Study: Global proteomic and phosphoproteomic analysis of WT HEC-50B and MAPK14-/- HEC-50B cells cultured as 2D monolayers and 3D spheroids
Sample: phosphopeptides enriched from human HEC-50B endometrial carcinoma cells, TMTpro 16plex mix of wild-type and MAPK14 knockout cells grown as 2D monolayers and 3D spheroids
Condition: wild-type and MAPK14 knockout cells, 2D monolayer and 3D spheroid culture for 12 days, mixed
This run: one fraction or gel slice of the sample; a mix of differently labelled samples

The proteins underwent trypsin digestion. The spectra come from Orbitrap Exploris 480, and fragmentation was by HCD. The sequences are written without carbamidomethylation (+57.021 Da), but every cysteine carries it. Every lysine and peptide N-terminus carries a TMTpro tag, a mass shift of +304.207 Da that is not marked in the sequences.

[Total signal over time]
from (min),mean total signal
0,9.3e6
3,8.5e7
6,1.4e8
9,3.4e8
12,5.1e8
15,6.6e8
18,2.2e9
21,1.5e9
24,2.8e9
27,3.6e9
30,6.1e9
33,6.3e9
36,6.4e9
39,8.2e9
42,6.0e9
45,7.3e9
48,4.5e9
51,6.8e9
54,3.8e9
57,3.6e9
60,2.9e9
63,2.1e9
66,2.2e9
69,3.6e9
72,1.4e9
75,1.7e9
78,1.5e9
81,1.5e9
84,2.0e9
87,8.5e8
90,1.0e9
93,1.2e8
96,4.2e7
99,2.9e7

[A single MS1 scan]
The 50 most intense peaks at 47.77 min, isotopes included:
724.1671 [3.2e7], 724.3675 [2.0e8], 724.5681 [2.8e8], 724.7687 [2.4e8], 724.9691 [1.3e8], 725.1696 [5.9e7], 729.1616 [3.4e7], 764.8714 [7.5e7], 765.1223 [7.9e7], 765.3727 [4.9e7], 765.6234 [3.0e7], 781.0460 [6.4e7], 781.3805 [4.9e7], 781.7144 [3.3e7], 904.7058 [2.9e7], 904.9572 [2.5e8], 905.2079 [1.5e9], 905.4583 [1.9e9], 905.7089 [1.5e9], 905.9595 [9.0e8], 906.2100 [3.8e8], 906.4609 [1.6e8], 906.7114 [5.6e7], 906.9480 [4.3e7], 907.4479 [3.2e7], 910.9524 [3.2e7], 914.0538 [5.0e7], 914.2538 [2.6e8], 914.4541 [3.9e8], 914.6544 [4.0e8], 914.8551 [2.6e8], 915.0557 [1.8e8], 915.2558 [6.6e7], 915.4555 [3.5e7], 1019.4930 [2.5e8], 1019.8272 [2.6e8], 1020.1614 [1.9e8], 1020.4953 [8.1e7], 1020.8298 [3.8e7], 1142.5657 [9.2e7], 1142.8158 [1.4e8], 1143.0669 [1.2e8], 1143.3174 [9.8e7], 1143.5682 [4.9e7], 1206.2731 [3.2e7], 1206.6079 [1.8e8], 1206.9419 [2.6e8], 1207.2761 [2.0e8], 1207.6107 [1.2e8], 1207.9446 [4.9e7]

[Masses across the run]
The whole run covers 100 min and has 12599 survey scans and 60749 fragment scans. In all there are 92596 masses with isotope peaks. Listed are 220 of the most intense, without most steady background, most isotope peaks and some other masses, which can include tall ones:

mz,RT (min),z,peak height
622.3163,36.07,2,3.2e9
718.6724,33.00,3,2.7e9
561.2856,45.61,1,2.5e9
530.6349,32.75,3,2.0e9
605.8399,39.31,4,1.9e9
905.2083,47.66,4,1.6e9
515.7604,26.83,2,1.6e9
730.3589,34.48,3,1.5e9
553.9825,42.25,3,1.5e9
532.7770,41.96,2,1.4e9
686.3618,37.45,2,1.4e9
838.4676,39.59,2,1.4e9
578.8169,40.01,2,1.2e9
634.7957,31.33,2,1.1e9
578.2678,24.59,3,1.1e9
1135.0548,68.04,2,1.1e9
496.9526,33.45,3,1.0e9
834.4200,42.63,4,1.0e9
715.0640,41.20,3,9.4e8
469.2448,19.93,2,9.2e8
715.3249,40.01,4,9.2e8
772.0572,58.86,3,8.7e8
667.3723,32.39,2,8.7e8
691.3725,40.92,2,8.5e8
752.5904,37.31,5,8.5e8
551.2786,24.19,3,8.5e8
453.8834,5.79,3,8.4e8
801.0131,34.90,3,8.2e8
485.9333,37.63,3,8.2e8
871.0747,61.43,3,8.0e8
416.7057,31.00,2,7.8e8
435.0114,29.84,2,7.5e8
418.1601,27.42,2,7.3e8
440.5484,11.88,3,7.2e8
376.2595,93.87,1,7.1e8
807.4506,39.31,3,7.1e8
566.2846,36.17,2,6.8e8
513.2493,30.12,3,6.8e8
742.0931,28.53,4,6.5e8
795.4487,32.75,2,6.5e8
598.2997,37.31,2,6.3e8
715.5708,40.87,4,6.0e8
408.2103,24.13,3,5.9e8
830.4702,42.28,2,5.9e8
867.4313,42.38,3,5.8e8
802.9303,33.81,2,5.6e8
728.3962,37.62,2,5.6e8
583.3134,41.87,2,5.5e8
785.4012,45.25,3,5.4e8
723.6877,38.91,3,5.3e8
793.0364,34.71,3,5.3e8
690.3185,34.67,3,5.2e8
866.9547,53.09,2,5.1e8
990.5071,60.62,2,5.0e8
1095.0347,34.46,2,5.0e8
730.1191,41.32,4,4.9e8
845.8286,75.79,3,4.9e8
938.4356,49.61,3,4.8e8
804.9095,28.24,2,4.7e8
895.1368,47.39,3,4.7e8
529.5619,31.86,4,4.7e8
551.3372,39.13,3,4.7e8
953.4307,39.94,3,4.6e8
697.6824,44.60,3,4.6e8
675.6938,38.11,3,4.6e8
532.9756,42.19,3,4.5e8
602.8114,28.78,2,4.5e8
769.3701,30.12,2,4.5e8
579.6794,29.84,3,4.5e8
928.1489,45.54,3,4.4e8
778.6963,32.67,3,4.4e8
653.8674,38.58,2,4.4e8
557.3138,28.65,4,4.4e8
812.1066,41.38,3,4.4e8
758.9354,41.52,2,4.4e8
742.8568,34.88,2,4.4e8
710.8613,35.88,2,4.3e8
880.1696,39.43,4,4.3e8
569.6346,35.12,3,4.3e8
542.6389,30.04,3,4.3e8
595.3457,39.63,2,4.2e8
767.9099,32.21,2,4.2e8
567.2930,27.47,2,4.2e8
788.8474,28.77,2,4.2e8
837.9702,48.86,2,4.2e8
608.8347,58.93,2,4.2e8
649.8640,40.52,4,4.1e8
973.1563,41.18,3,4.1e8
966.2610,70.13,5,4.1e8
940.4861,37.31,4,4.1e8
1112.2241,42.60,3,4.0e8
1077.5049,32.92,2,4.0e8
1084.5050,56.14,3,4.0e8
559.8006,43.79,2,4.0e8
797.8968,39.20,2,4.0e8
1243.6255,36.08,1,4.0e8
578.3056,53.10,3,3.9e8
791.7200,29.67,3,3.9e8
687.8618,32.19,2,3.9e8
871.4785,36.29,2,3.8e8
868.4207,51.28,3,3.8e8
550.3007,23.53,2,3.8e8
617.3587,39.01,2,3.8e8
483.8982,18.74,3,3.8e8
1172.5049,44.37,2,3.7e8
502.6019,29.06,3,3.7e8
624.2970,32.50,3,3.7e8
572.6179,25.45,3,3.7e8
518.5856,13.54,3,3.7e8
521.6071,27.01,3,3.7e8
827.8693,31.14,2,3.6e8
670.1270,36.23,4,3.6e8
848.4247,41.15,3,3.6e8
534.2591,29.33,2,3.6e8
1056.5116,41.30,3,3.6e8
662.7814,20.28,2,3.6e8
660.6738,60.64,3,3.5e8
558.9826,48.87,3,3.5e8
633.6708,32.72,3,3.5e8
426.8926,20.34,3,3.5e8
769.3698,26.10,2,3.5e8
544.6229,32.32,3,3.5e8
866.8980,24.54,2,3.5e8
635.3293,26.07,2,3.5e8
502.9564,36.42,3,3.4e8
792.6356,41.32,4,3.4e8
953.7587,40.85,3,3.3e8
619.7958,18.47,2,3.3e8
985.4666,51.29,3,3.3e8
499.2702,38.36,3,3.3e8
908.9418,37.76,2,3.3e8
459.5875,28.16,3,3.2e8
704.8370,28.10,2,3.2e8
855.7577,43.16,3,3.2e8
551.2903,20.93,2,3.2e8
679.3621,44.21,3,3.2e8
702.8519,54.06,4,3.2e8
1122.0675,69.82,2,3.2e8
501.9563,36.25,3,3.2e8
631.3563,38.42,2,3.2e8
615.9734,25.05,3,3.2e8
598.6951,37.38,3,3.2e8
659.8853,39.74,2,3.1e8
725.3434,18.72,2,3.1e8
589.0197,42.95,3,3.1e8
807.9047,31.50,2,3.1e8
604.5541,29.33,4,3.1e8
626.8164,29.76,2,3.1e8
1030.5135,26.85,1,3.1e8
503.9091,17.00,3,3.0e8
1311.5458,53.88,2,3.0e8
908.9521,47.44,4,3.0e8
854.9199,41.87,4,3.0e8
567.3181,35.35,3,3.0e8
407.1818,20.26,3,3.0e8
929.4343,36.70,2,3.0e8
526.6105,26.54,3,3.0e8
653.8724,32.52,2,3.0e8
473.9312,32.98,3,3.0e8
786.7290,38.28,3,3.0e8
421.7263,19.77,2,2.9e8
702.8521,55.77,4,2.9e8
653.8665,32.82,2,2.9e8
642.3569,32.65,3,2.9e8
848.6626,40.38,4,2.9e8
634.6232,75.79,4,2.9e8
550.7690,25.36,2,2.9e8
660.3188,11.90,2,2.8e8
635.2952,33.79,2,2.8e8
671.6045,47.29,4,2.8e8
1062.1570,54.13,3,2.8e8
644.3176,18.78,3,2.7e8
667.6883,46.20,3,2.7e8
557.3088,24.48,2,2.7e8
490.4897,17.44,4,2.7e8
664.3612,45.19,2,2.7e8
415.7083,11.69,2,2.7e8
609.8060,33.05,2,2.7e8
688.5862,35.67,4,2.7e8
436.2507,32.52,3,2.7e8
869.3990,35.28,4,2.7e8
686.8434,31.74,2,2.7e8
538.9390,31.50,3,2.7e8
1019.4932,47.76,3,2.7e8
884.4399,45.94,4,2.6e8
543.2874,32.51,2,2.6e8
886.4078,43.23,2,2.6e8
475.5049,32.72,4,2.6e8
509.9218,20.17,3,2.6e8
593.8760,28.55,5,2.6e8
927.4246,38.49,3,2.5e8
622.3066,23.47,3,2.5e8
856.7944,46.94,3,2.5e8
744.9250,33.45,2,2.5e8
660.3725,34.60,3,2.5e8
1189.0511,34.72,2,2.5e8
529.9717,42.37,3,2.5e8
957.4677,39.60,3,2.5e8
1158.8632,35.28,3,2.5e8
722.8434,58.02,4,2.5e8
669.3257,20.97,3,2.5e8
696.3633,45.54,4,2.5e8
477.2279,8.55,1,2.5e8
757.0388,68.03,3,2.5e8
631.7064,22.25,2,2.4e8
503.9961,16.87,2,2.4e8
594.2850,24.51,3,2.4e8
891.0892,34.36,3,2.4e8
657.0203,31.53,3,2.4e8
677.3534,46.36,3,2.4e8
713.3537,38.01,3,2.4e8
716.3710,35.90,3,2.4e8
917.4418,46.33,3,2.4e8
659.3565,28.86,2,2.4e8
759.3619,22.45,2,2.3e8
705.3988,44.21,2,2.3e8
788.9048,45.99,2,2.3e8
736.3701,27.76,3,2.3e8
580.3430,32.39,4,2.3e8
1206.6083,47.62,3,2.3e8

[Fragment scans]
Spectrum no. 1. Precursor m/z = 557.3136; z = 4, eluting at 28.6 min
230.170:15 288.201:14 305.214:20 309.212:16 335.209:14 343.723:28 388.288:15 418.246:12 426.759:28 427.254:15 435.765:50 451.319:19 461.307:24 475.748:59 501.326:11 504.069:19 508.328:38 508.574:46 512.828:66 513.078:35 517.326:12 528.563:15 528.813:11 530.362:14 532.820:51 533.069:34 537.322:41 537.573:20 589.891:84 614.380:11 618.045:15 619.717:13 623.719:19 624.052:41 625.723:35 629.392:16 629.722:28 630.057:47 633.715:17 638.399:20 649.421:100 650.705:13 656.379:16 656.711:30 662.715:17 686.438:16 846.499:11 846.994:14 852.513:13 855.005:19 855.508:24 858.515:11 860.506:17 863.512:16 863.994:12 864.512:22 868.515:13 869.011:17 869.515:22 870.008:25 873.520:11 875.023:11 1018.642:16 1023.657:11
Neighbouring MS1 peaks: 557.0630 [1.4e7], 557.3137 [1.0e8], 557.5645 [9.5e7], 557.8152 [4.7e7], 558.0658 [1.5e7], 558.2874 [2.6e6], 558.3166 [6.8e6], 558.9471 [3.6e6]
Matched peaks: y1 451.319, y3 649.421, y5^2 589.891, b2^2 309.212, b3-H3PO4 686.438, b3-H3PO4^2 343.723, b5-H3PO4^2 475.748, precursor-H3PO4^4 532.820, whole tag 305.214, precursor-H3PO4^4 isotope 533.069
First choice: RRS(ph)PS(ph)PKPTK (prob. 0.99)

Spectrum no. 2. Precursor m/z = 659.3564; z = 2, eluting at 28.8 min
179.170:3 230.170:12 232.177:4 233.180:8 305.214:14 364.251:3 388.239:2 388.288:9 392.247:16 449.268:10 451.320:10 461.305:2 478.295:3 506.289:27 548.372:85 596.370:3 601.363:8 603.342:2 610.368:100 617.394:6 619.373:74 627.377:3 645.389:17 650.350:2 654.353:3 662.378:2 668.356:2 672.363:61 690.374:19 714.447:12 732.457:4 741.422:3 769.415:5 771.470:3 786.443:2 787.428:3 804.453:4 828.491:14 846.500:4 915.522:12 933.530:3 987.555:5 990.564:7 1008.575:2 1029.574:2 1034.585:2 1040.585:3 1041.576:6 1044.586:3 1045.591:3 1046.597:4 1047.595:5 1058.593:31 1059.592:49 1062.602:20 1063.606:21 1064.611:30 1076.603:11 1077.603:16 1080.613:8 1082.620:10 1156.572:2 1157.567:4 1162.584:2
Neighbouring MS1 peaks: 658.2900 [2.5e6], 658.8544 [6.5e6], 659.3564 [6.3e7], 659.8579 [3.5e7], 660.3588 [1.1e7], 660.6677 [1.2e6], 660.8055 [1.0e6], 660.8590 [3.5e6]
Matched peaks: y1 451.320, y2 548.372, b1 392.247, b2 449.268, b3 506.289, b4 603.342, y3-H3PO4 617.394, y4-H3PO4 714.447, y5-H3PO4 771.470, y6-H3PO4 828.491, b5-H3PO4 672.363, b6-H3PO4 769.415, a1 364.251, a3 478.295, precursor-H3PO4^2 610.368, precursor-H2O^2 650.350, whole tag 305.214
First choice: SGGPS(ph)PK (prob. 0.99)

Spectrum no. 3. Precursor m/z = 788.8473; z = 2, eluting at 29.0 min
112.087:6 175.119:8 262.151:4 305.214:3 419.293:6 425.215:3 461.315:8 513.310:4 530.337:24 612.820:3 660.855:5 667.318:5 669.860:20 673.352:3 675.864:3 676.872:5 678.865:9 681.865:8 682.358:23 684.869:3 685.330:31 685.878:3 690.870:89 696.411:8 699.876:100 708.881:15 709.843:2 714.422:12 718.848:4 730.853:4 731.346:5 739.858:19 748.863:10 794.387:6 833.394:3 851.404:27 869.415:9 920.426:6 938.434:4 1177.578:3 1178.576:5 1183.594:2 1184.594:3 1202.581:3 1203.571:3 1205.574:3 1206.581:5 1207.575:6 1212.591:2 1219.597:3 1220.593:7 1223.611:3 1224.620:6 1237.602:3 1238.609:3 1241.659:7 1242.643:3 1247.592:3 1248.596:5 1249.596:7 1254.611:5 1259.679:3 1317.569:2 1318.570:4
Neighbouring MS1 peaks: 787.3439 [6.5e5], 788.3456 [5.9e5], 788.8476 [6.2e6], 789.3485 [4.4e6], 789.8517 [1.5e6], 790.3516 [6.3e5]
Matched peaks: y1 175.119, y2 262.151, y3 425.215, y5 685.330, b1 461.315, y5-H2O 667.318, y7-H3PO4 851.404, b2-H3PO4 530.337, b4-H3PO4 794.387, precursor-H3PO4^2 739.858, immonium R-NH3 112.087, whole tag 305.214
First choice: RS(ph)PS(ph)PYYSR (prob. 0.99)

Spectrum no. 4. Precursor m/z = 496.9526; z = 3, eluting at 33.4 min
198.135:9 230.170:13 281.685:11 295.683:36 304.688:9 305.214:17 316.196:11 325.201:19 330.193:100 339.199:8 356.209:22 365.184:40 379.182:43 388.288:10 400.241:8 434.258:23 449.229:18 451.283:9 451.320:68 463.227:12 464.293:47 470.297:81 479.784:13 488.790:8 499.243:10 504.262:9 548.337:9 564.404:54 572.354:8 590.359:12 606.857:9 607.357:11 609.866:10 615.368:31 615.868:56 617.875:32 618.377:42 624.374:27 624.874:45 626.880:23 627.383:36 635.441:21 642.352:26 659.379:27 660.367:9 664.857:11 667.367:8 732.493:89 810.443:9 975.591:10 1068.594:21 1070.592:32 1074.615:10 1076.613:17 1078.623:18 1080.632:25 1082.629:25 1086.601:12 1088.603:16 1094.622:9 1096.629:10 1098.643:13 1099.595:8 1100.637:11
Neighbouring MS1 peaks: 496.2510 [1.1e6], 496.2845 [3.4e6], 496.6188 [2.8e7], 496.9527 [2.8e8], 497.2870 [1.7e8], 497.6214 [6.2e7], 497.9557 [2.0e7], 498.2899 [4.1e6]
Matched peaks: y1 451.320, y2 564.404, y3 635.441, y4 732.493, b1 434.258, b2 590.359, b2^2 295.683, b3^2 379.182, b5^2 463.227, b3-H3PO4 659.379, b3-H3PO4^2 330.193, precursor-H3PO4^3 464.293, whole tag 305.214
First choice: ERS(ph)PALK (prob. 0.99)

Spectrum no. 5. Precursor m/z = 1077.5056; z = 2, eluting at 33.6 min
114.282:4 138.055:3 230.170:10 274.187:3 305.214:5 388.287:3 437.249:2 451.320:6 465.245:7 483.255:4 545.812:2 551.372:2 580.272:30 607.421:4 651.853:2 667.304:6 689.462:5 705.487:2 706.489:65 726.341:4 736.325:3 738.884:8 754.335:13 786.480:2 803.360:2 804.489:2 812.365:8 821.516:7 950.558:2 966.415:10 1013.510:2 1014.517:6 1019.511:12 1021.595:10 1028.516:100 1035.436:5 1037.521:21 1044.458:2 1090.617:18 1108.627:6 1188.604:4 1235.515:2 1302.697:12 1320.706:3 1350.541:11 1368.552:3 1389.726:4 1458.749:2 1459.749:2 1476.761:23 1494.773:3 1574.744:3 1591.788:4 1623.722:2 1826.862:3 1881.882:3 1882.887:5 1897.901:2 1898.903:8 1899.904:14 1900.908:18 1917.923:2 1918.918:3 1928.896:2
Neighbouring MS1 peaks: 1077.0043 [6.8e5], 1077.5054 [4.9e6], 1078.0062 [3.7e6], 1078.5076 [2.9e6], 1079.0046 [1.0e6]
Matched peaks: y1 451.320, y2 607.421, y3 706.489, y4 821.516, y5 950.558, y6 1021.595, y7 1188.604, y11 1574.744, b1 465.245, b2 580.272, b3 667.304, b4 754.335, b6 966.415, y3-NH3 689.462, y4-NH3 804.489, y7-H3PO4 1090.617, y7-H3PO4^2 545.812, y9-H3PO4 1302.697, y9-H3PO4^2 651.853, y10-H3PO4 1389.726, y11-H3PO4 1476.761, y11-H3PO4^2 738.884, y12-H3PO4 1591.788, b4-H2O 736.325, b7-H3PO4 1035.436, b9-H3PO4 1235.515, b10-H3PO4 1350.541, b12-H3PO4^2 803.360, a1 437.249, a4 726.341, precursor-H3PO4^2 1028.516, whole tag 305.214
First choice: CDSSPDS(ph)AEDVRK (prob. 0.99)

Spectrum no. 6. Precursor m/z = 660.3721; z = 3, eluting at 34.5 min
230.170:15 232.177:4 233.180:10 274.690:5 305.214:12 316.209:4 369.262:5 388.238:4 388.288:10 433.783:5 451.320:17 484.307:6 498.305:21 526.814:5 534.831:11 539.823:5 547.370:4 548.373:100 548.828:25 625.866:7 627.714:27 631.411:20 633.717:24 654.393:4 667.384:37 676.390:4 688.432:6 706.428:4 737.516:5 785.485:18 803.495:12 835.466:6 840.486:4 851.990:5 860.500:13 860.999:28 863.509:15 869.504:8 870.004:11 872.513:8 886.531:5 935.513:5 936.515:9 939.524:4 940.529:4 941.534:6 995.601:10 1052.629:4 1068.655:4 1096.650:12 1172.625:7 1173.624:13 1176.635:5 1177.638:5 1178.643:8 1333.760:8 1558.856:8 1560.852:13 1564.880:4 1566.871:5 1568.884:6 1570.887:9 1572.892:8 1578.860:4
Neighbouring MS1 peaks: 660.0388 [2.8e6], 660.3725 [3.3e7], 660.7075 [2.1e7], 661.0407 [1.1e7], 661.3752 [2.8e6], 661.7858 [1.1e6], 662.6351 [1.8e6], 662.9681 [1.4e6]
Matched peaks: y1 451.320, y2 548.373, y2^2 274.690, b1 737.516, b1^2 369.262, b2^2 433.783, b3 995.601, b3^2 498.305, b4 1096.650, b4^2 548.828, b6^2 625.866, y3-H3PO4 631.411, y3-H3PO4^2 316.209, y4-H3PO4 688.432, y5-H3PO4 785.485, y6-H3PO4 886.531, b4-H2O^2 539.823, b7-H3PO4 1333.760, b7-H3PO4^2 667.384, a4 1068.655, precursor-H3PO4^3 627.714, whole tag 305.214
First choice: KEETPGT(ph)PK (prob. 0.99)

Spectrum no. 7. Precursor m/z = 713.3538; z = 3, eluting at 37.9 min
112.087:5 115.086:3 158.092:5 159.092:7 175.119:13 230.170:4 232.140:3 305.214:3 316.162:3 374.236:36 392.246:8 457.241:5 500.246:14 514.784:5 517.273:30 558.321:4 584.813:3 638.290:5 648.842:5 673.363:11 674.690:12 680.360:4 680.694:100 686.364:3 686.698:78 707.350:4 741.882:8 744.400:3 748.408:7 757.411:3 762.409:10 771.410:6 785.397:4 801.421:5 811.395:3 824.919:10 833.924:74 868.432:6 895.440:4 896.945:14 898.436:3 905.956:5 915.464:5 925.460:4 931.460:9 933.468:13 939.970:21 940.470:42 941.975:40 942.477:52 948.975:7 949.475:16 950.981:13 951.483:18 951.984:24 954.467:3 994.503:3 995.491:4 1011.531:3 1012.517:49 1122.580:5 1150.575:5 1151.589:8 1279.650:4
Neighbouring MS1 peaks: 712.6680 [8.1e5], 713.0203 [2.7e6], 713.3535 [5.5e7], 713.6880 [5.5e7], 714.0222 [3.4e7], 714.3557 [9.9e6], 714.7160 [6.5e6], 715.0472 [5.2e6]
Matched peaks: y1 175.119, y2 232.140, y5 517.273, y7 673.363, y8 801.421, y9 915.464, y10 1012.517, y11^2 584.813, y12^2 648.842, y13^2 741.882, y14^2 785.397, y15^2 833.924, b11^2 811.395, y1-NH3 158.092, y3-NH3 316.162, y5-NH3 500.246, y9-NH3 898.436, y10-H2O 994.503, y10-NH3 995.491, y11-NH3 1151.589, y12-NH3 1279.650, y15-H2O^2 824.919, b3-H3PO4 558.321, b3-H2O 638.290, b4-H3PO4 744.400, b6-H3PO4^2 514.784, b11-H3PO4^2 762.409, precursor-H3PO4^3 680.694, precursor-H2O^3 707.350, immonium R-NH3 112.087, immonium W 159.092, whole tag 305.214
First choice: S(ph)PSWQRPNQGVPSTGR (prob. 0.98)

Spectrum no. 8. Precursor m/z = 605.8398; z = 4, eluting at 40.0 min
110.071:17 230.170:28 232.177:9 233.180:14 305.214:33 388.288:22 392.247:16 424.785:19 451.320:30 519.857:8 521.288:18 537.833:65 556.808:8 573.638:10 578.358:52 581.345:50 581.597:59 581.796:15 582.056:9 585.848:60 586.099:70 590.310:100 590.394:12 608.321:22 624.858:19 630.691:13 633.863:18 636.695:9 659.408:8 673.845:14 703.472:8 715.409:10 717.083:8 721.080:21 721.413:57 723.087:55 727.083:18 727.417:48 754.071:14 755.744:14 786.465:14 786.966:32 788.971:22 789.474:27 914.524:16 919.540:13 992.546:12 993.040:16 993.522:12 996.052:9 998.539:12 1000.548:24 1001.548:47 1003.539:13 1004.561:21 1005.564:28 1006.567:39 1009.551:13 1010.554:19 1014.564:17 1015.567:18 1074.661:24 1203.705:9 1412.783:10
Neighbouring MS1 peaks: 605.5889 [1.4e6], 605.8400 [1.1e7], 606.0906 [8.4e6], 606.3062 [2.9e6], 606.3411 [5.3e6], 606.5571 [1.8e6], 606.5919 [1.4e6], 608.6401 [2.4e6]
Matched peaks: y1 451.320, y4^2 424.785, y6 1074.661, y6^2 537.833, y7 1203.705, y9^3 578.358, b1 392.247, b2 521.288, b6^2 673.845, y2-NH3 590.394, y3-NH3 703.472, b3-H3PO4 590.310, b6-H3PO4^2 624.858, precursor-H3PO4^4 581.345, internal PKE 659.408, whole tag 305.214, precursor-H3PO4^4 isotope 581.597
First choice: SES(ph)PKEPEQLRK (prob. 0.99)

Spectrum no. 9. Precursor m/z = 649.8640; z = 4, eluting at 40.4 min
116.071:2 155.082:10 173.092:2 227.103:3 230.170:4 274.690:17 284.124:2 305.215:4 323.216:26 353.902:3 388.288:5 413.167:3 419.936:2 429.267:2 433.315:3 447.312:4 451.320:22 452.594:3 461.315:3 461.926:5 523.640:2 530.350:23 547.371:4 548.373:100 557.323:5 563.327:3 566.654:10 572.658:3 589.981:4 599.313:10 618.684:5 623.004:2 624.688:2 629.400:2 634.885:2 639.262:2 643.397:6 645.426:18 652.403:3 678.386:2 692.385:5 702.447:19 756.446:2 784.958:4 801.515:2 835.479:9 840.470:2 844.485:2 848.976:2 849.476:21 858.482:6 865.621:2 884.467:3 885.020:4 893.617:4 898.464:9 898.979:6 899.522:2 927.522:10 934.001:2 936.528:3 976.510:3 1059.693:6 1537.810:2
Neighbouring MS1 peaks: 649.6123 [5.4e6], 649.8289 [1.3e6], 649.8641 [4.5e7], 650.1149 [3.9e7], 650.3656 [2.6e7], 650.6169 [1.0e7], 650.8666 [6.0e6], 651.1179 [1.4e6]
Matched peaks: y1 451.320, y2 548.373, y2^2 274.690, y3 645.426, y3^2 323.216, y4 702.447, y5 801.515, b1 461.315, b2 893.617, b2^2 447.312, b6^2 692.385, b6^3 461.926, b10^2 898.464, b10^3 599.313, b12^2 976.510, b4-H3PO4 1059.693, b4-H3PO4^2 530.350, b6-H3PO4^2 643.397, b8-H3PO4^2 756.446, b9-H3PO4^2 784.958, b10-H3PO4^2 849.476, b12-H3PO4^2 927.522, a2 865.621, internal GP 155.082, internal PE 227.103, internal PEG 284.124, internal EPEG 413.167, internal PEPEGE 639.262, whole tag 305.215
First choice: RKPS(ph)PEPEGEVGPPK (prob. 0.99)

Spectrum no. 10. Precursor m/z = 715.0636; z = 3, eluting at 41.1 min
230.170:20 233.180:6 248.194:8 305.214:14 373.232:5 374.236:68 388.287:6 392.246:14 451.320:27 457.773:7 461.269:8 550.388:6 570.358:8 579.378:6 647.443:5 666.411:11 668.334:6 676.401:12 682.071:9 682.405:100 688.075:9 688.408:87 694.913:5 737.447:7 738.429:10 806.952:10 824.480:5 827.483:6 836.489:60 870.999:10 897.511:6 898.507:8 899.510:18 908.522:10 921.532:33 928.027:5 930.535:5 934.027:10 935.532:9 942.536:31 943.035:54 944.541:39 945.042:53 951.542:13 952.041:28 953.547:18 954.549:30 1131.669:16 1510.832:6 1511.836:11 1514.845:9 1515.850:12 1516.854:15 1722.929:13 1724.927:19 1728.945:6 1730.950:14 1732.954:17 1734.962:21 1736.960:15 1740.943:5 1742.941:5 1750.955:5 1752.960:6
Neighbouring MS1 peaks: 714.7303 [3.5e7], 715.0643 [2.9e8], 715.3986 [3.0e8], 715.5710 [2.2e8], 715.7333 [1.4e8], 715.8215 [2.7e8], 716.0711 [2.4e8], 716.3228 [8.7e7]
Matched peaks: y1 451.320, y2 579.378, y3 666.411, y4 737.447, y5 824.480, y6 921.532, y6^2 461.269, y8 1131.669, y10^2 694.913, y11^2 738.429, y13^2 836.489, b3 668.334, y13-H2O^2 827.483, b3-H3PO4 570.358, b6-H3PO4^2 457.773, precursor-H3PO4^3 682.405, whole tag 305.214
First choice: S(ph)PVSTRPLPSASQK (prob. 0.99)

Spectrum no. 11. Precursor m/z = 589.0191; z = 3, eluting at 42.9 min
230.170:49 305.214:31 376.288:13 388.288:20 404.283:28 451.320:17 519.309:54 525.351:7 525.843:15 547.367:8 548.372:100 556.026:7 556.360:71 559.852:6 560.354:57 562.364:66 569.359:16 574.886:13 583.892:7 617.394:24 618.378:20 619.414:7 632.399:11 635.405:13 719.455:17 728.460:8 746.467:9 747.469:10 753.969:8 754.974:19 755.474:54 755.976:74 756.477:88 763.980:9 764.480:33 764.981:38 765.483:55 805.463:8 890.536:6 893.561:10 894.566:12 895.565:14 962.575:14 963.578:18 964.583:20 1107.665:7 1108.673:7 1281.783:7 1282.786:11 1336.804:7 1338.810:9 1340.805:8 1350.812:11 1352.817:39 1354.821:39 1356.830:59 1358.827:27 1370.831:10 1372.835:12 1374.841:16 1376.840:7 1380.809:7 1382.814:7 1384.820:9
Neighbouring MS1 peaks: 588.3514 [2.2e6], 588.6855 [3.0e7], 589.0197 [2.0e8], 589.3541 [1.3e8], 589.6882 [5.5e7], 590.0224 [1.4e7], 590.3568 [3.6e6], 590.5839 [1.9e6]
Matched peaks: y1 451.320, y2 548.372, b1 404.283, b2 519.309, b3 618.378, b4^2 525.843, y3-H3PO4 617.394, y4-H3PO4^2 525.351, y5-H3PO4^2 574.886, y6-H3PO4^2 632.399, b5-H3PO4^2 560.354, a1 376.288, precursor-H3PO4^3 556.360, whole tag 305.214
First choice: VDVKS(ph)PK (prob. 0.99)

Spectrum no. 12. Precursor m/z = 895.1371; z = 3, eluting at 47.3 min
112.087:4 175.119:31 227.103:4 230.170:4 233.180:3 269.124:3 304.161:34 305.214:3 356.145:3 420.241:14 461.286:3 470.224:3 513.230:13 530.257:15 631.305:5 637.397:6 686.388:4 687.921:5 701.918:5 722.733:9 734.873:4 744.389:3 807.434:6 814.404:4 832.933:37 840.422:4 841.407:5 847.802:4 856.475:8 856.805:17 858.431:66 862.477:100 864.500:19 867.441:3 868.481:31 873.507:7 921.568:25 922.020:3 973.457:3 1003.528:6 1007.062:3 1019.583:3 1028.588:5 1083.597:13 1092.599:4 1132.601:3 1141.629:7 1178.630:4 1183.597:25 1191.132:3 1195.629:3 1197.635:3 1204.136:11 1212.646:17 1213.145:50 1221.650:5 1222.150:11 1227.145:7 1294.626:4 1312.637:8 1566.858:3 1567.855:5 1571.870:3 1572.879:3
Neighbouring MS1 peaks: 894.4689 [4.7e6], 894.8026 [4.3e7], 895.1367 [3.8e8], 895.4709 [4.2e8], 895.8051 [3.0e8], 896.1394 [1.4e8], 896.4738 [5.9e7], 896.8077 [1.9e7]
Matched peaks: y1 175.119, y2 304.161, y4 530.257, y5 631.305, y6 744.389, y7 858.431, y8 973.457, y10 1183.597, y11 1312.637, y12^2 734.873, y14^2 832.933, b1 420.241, b6^2 686.388, y4-NH3 513.230, y7-H2O 840.422, y7-NH3 841.407, y11-H2O 1294.626, y15-H3PO4^2 867.441, y16-H3PO4^2 1083.597, b3-H3PO4 921.568, b3-H3PO4^2 461.286, b6-H3PO4^2 637.397, b7-H3PO4^2 701.918, b10-H3PO4^2 864.500, b13-H3PO4^2 1028.588, b15-H3PO4^2 1141.629, precursor-H3PO4^3 862.477, internal EP 227.103, internal PEE 356.145, immonium R-NH3 112.087, whole tag 305.214
First choice: DKS(ph)PVREPIDNLTPEER (prob. 0.99)

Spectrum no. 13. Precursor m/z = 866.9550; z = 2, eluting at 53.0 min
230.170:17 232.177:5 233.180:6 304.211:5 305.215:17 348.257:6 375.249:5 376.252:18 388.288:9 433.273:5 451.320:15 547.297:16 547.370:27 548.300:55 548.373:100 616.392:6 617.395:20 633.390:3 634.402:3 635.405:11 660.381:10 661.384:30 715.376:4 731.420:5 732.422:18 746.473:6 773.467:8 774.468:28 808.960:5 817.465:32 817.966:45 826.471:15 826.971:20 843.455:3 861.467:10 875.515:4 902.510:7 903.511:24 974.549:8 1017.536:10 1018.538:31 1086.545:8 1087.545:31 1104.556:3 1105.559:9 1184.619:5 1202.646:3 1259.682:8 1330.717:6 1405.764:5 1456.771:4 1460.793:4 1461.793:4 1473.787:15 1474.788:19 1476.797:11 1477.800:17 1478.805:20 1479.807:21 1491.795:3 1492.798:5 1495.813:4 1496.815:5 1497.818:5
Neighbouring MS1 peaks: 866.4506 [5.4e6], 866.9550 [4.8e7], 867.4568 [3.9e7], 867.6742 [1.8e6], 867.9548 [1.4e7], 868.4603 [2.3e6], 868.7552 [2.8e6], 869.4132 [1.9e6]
Matched peaks: y1 451.320, y2 548.373, y3 715.376, b1 376.252, b2 433.273, b3 548.300, b4 661.384, b5 774.468, b6 903.511, b7 1018.538, y3-H3PO4 617.395, y4-H3PO4 732.422, y5-H3PO4 861.467, y6-H3PO4 974.549, y9-H3PO4 1259.682, b9-H3PO4 1184.619, a1 348.257, a4 633.390, a5 746.473, a6 875.515, precursor-H3PO4^2 817.966, whole tag 305.215
First choice: AGDLLEDS(ph)PK (prob. 0.99)

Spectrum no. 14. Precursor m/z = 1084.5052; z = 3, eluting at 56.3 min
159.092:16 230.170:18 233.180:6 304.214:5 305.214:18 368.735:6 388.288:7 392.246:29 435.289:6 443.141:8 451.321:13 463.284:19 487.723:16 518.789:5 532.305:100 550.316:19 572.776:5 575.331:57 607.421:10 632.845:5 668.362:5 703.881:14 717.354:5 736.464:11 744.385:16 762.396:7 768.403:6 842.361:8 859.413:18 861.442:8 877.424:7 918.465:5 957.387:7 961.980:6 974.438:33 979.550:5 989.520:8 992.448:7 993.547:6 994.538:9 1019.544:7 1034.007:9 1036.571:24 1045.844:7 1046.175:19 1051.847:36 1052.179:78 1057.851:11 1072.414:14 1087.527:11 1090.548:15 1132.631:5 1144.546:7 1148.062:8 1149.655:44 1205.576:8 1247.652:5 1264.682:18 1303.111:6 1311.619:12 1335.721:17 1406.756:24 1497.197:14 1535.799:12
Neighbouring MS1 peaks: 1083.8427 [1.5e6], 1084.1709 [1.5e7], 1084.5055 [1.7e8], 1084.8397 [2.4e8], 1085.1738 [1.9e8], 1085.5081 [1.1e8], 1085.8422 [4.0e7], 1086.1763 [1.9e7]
Matched peaks: y1 451.321, y2 607.421, y2^2 304.214, y3 736.464, y3^2 368.735, y5 979.550, y6 1036.571, y6^2 518.789, y7 1149.655, y7^2 575.331, y8 1264.682, y8^2 632.845, y9 1335.721, y9^2 668.362, y10 1406.756, y10^2 703.881, y11 1535.799, y11^2 768.403, y12^2 861.442, y13^2 918.465, y14^2 961.980, y16^2 1034.007, y17^2 1090.548, y18^2 1148.062, y19^2 1205.576, y21^2 1311.619, b1 392.246, b2 463.284, b5 842.361, b6 957.387, b7 1072.414, y6-NH3 1019.544, y7-NH3 1132.631, y8-NH3 1247.652, y21-NH3^2 1303.111, b3-H3PO4 532.305, b5-H3PO4 744.385, b6-H3PO4 859.413, b7-H3PO4 974.438, b8-H3PO4 1087.527, b9-H3PO4 1144.546, a2 435.289, precursor-H3PO4^3 1051.847, internal PDDD 443.141, immonium W 159.092, whole tag 305.214, precursor-H3PO4^3 isotope 1052.179
First choice: SAS(ph)PDDDLGSSNWEAADLGNEERK (prob. 0.99)

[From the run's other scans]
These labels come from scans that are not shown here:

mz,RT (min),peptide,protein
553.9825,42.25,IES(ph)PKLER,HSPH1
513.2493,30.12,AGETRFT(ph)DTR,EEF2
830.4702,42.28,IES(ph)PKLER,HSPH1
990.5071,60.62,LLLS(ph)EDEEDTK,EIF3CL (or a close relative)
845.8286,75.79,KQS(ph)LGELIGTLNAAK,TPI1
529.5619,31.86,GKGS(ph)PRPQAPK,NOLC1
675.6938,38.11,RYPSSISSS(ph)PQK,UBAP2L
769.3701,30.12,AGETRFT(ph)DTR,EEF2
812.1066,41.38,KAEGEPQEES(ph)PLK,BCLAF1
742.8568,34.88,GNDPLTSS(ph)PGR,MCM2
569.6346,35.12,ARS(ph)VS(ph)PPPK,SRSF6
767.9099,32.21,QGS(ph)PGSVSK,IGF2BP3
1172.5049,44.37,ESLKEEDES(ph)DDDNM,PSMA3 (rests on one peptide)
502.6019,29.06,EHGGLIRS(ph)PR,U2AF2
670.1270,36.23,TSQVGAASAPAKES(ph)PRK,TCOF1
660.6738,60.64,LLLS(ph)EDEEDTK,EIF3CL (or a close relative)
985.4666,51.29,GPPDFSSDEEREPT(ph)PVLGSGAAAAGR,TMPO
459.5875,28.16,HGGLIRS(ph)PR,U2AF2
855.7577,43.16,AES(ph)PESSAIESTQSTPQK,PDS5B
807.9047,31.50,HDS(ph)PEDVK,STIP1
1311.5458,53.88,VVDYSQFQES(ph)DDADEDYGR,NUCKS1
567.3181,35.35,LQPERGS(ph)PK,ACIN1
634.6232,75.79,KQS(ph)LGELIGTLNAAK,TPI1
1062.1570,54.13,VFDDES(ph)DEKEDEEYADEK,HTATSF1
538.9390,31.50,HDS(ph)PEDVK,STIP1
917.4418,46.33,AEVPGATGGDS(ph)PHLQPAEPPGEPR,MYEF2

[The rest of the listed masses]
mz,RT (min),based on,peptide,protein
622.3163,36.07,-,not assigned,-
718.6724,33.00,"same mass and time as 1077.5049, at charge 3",CDSSPDS(ph)AEDVRK,"AHSG of Bos taurus, a contaminant"
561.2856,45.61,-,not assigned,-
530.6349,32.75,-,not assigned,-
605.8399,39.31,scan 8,SES(ph)PKEPEQLRK,HNRNPA1 (or a close relative)
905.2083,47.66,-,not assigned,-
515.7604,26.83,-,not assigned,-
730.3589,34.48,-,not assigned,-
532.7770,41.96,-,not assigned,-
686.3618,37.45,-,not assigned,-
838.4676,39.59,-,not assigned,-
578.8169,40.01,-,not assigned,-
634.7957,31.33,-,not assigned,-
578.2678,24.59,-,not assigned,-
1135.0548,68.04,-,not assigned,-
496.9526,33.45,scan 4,ERS(ph)PALK,THRAP3
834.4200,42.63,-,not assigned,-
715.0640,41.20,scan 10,S(ph)PVSTRPLPSASQK,LSM14A
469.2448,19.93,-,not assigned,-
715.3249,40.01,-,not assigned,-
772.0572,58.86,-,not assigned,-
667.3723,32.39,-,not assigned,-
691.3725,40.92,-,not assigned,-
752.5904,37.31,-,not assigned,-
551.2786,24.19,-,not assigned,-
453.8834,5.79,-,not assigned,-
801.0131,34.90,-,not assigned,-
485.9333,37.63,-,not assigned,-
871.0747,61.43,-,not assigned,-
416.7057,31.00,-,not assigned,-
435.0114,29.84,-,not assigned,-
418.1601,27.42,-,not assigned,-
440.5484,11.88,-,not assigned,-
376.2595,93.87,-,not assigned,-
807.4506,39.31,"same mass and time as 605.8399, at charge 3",SES(ph)PKEPEQLRK,HNRNPA1 (or a close relative)
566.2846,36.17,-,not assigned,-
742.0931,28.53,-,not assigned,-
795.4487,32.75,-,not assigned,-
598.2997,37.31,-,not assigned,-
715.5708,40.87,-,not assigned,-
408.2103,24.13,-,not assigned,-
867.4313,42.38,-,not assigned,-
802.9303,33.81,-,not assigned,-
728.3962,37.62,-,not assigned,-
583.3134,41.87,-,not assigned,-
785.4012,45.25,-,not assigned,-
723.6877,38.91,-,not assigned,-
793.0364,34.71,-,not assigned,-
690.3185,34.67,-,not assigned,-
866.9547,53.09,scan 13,AGDLLEDS(ph)PK,HDGF
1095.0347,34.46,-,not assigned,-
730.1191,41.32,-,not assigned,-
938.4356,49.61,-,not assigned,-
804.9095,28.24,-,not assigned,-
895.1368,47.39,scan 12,DKS(ph)PVREPIDNLTPEER,RBM39
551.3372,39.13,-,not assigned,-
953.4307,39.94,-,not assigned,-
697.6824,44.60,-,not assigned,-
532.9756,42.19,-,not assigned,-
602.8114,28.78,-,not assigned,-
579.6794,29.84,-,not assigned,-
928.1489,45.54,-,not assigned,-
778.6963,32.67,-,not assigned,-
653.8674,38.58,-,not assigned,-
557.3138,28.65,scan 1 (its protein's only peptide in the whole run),RRS(ph)PS(ph)PKPTK,RNPS1 (rests on one peptide)
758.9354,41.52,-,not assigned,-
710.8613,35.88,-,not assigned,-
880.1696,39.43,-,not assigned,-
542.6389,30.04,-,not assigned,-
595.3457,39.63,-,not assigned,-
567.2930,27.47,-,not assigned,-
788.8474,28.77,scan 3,RS(ph)PS(ph)PYYSR,TRA2A (or a close relative)
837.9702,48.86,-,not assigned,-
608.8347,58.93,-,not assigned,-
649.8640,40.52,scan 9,RKPS(ph)PEPEGEVGPPK,IRF2BP2
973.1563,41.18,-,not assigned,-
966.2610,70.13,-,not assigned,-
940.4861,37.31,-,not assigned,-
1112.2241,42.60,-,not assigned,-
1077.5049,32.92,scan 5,CDSSPDS(ph)AEDVRK,"AHSG of Bos taurus, a contaminant"
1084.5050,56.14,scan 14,SAS(ph)PDDDLGSSNWEAADLGNEERK,SMAP
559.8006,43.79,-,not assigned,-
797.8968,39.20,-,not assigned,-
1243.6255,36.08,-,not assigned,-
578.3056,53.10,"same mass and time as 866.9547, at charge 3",AGDLLEDS(ph)PK,HDGF
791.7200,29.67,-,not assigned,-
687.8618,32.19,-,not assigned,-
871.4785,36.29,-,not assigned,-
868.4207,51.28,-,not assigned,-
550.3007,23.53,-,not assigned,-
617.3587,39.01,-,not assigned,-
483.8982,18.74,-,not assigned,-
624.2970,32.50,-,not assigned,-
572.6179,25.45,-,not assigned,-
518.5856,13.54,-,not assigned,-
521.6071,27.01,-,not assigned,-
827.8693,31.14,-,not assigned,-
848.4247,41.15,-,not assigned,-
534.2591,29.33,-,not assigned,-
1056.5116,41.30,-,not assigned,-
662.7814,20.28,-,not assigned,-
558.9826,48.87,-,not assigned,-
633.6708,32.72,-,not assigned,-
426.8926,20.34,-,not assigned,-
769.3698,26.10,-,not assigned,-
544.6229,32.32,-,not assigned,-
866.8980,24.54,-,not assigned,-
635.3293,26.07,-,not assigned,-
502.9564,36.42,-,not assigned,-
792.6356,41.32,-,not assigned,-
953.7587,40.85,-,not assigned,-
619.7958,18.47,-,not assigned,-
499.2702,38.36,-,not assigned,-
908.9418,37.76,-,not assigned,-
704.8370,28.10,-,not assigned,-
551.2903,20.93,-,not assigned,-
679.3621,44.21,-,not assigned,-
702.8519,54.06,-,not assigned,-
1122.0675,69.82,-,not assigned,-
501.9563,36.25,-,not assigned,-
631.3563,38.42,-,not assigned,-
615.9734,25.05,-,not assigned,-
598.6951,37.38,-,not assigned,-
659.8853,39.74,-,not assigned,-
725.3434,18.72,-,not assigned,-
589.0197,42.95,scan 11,VDVKS(ph)PK,AHNAK
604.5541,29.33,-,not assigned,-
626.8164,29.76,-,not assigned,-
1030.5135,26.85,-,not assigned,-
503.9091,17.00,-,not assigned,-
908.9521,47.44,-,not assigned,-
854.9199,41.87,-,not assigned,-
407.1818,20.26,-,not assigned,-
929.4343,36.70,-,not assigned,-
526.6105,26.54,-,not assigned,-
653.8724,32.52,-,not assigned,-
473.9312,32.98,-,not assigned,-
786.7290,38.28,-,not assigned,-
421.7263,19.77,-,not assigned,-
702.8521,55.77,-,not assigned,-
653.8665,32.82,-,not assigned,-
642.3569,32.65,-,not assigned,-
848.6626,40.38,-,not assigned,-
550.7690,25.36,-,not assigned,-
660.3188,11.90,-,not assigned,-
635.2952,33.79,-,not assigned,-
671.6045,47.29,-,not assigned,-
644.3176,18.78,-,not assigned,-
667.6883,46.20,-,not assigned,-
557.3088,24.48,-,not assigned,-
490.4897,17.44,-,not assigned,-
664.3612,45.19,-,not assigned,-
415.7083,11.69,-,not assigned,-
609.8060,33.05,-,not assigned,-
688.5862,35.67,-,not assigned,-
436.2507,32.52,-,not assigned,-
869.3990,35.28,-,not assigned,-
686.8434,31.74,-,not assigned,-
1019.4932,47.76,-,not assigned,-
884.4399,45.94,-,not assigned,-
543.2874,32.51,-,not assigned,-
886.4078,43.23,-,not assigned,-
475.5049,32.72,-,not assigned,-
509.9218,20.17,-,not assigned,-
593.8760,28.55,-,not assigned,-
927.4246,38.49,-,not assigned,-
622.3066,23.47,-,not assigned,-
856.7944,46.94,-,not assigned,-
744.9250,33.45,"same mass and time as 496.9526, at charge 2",ERS(ph)PALK,THRAP3
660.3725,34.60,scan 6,KEETPGT(ph)PK,SEC62
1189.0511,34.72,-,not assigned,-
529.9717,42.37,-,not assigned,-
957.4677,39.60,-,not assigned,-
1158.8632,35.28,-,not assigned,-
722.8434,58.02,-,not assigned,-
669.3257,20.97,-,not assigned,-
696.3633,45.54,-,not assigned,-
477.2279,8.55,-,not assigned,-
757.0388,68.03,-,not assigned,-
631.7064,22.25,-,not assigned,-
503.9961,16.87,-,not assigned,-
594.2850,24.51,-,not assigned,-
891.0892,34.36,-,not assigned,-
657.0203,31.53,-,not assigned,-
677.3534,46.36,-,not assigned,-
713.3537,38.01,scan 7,S(ph)PSWQRPNQGVPSTGR,PDLIM5
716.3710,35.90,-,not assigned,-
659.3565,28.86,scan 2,SGGPS(ph)PK,RBMXL1
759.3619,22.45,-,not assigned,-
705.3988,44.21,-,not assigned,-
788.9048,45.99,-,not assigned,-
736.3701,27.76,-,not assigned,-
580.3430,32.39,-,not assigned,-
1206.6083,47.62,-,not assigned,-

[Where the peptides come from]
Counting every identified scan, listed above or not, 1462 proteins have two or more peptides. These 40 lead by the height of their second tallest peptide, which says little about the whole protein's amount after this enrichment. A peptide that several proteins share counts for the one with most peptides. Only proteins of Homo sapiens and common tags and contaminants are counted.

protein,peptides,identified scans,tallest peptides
"Nuclear ubiquitous casein and cyclin-dependent kinase substrate 1 (NUCKS1, Q9H1E3)",18,44,1.6e9 6.6e8 3.0e8
"Nucleolar and coiled-body phosphoprotein 1 (NOLC1, Q14978)",6,8,6.0e8 4.7e8 2.7e7
"Splicing factor U2AF 65 kDa subunit (U2AF2, P26368)",3,3,3.7e8 3.2e8 1.0e7
"Serine/arginine repetitive matrix protein 1 (SRRM1, Q8IYB3)",53,70,3.2e8 3.0e8 1.5e8
"Neuroblast differentiation-associated protein AHNAK (AHNAK, Q09666)",30,39,3.1e8 2.3e8 2.0e8
"DNA replication licensing factor MCM2 (MCM2, P49736)",4,6,4.4e8 2.2e8 0
"Bcl-2-associated transcription factor 1 (BCLAF1, Q9NYF8)",22,30,4.4e8 2.1e8 7.6e7
"182 kDa tankyrase-1-binding protein (TNKS1BP1, Q9C0C2)",22,32,2.2e8 1.7e8 2.5e7
"Microtubule-associated protein 1B (MAP1B, P46821)",16,19,1.7e8 1.6e8 3.0e7
"Spectrin beta chain, non-erythrocytic 1 (SPTBN1, Q01082)",9,11,3.0e8 1.1e8 7.7e7
"Cadherin-6 (CDH6, P55285)",5,8,1.9e8 1.1e8 2.1e7
"Treacle protein (TCOF1, Q13428)",14,15,3.6e8 1.0e8 5.9e7
"Beta-1-syntrophin (SNTB1, Q13884)",7,12,1.1e8 1.0e8 2.9e7
"Peptidyl-prolyl cis-trans isomerase G (PPIG, Q13427)",10,10,1.1e8 1.0e8 6.4e7
"Heat shock protein HSP 90-beta (HSP90AB1, P08238)",22,29,4.0e8 9.6e7 4.5e7
"Serine/arginine repetitive matrix protein 2 (SRRM2, Q9UQ35)",92,131,1.5e8 9.1e7 8.1e7
"Eukaryotic translation initiation factor 4 gamma 1 (EIF4G1, Q04637)",11,15,1.2e8 8.9e7 1.0e7
"Zinc finger CCCH domain-containing protein 18 (ZC3H18, Q86VM9)",8,9,9.8e7 8.9e7 3.4e7
"Apoptotic chromatin condensation inducer in the nucleus (ACIN1, Q9UKV3)",22,26,3.0e8 8.5e7 6.6e7
"TP53-binding protein 1 (TP53BP1, Q12888)",24,36,2.2e8 8.4e7 5.6e7
"Sodium bicarbonate cotransporter 3 (SLC4A7, Q9Y6M7)",7,8,1.0e8 8.1e7 2.2e6
"Astrocytic phosphoprotein PEA-15 (PEA15, Q15121)",5,5,1.1e8 7.7e7 2.3e7
"Ubiquitin-associated protein 2-like (UBAP2L, Q14157)",4,5,4.6e8 7.1e7 9.8e5
"Elongation factor 2 (EEF2, P13639)",7,7,4.5e8 6.7e7 1.2e7
"Alpha-2-HS-glycoprotein (AHSG, P12763, Bos taurus), a common contaminant",8,57,4.0e8 6.3e7 3.1e7
"Interferon regulatory factor 2-binding protein 1 (IRF2BP1, Q8IU81)",4,5,1.3e8 6.3e7 6.1e7
"Isoform 2 of TBC1 domain family member 15 (TBC1D15, Q8TC07-2) (or a close relative)",3,3,1.1e8 6.2e7 1.9e7
"Protein IWS1 homolog (IWS1, Q96ST2)",18,26,1.0e8 6.1e7 3.0e7
"Nucleolin (NCL, P19338)",15,21,7.1e7 6.1e7 5.1e7
"Heat shock protein 105 kDa (HSPH1, Q92598)",6,6,5.9e8 5.9e7 2.6e7
"Calcium-regulated heat-stable protein 1 (CARHSP1, Q9Y2V2)",9,9,8.3e7 5.8e7 1.8e7
"Thyroid hormone receptor-associated protein 3 (THRAP3, Q9Y2W1)",16,22,1.0e9 5.2e7 4.5e7
"Myristoylated alanine-rich C-kinase substrate (MARCKS, P29966)",10,18,6.2e7 5.2e7 2.2e7
"Remodeling and spacing factor 1 (RSF1, Q96T23)",10,10,8.9e7 4.9e7 1.7e7
"Cordon-bleu protein-like 1 (COBLL1, Q53SF7)",16,18,1.8e8 4.8e7 1.4e7
"Nuclear receptor corepressor 2 (NCOR2, Q9Y618)",15,18,5.8e7 4.7e7 2.4e7
"La-related protein 1 (LARP1, Q6PKG0)",15,21,1.8e8 4.6e7 3.1e7
"Transformer-2 protein homolog alpha (TRA2A, Q13595)",11,14,4.2e8 4.3e7 1.6e7
"Microtubule-associated protein 4 (MAP4, P27816)",11,13,4.6e7 4.3e7 1.2e7
"Stathmin (STMN1, P16949)",9,10,7.4e7 4.3e7 1.0e7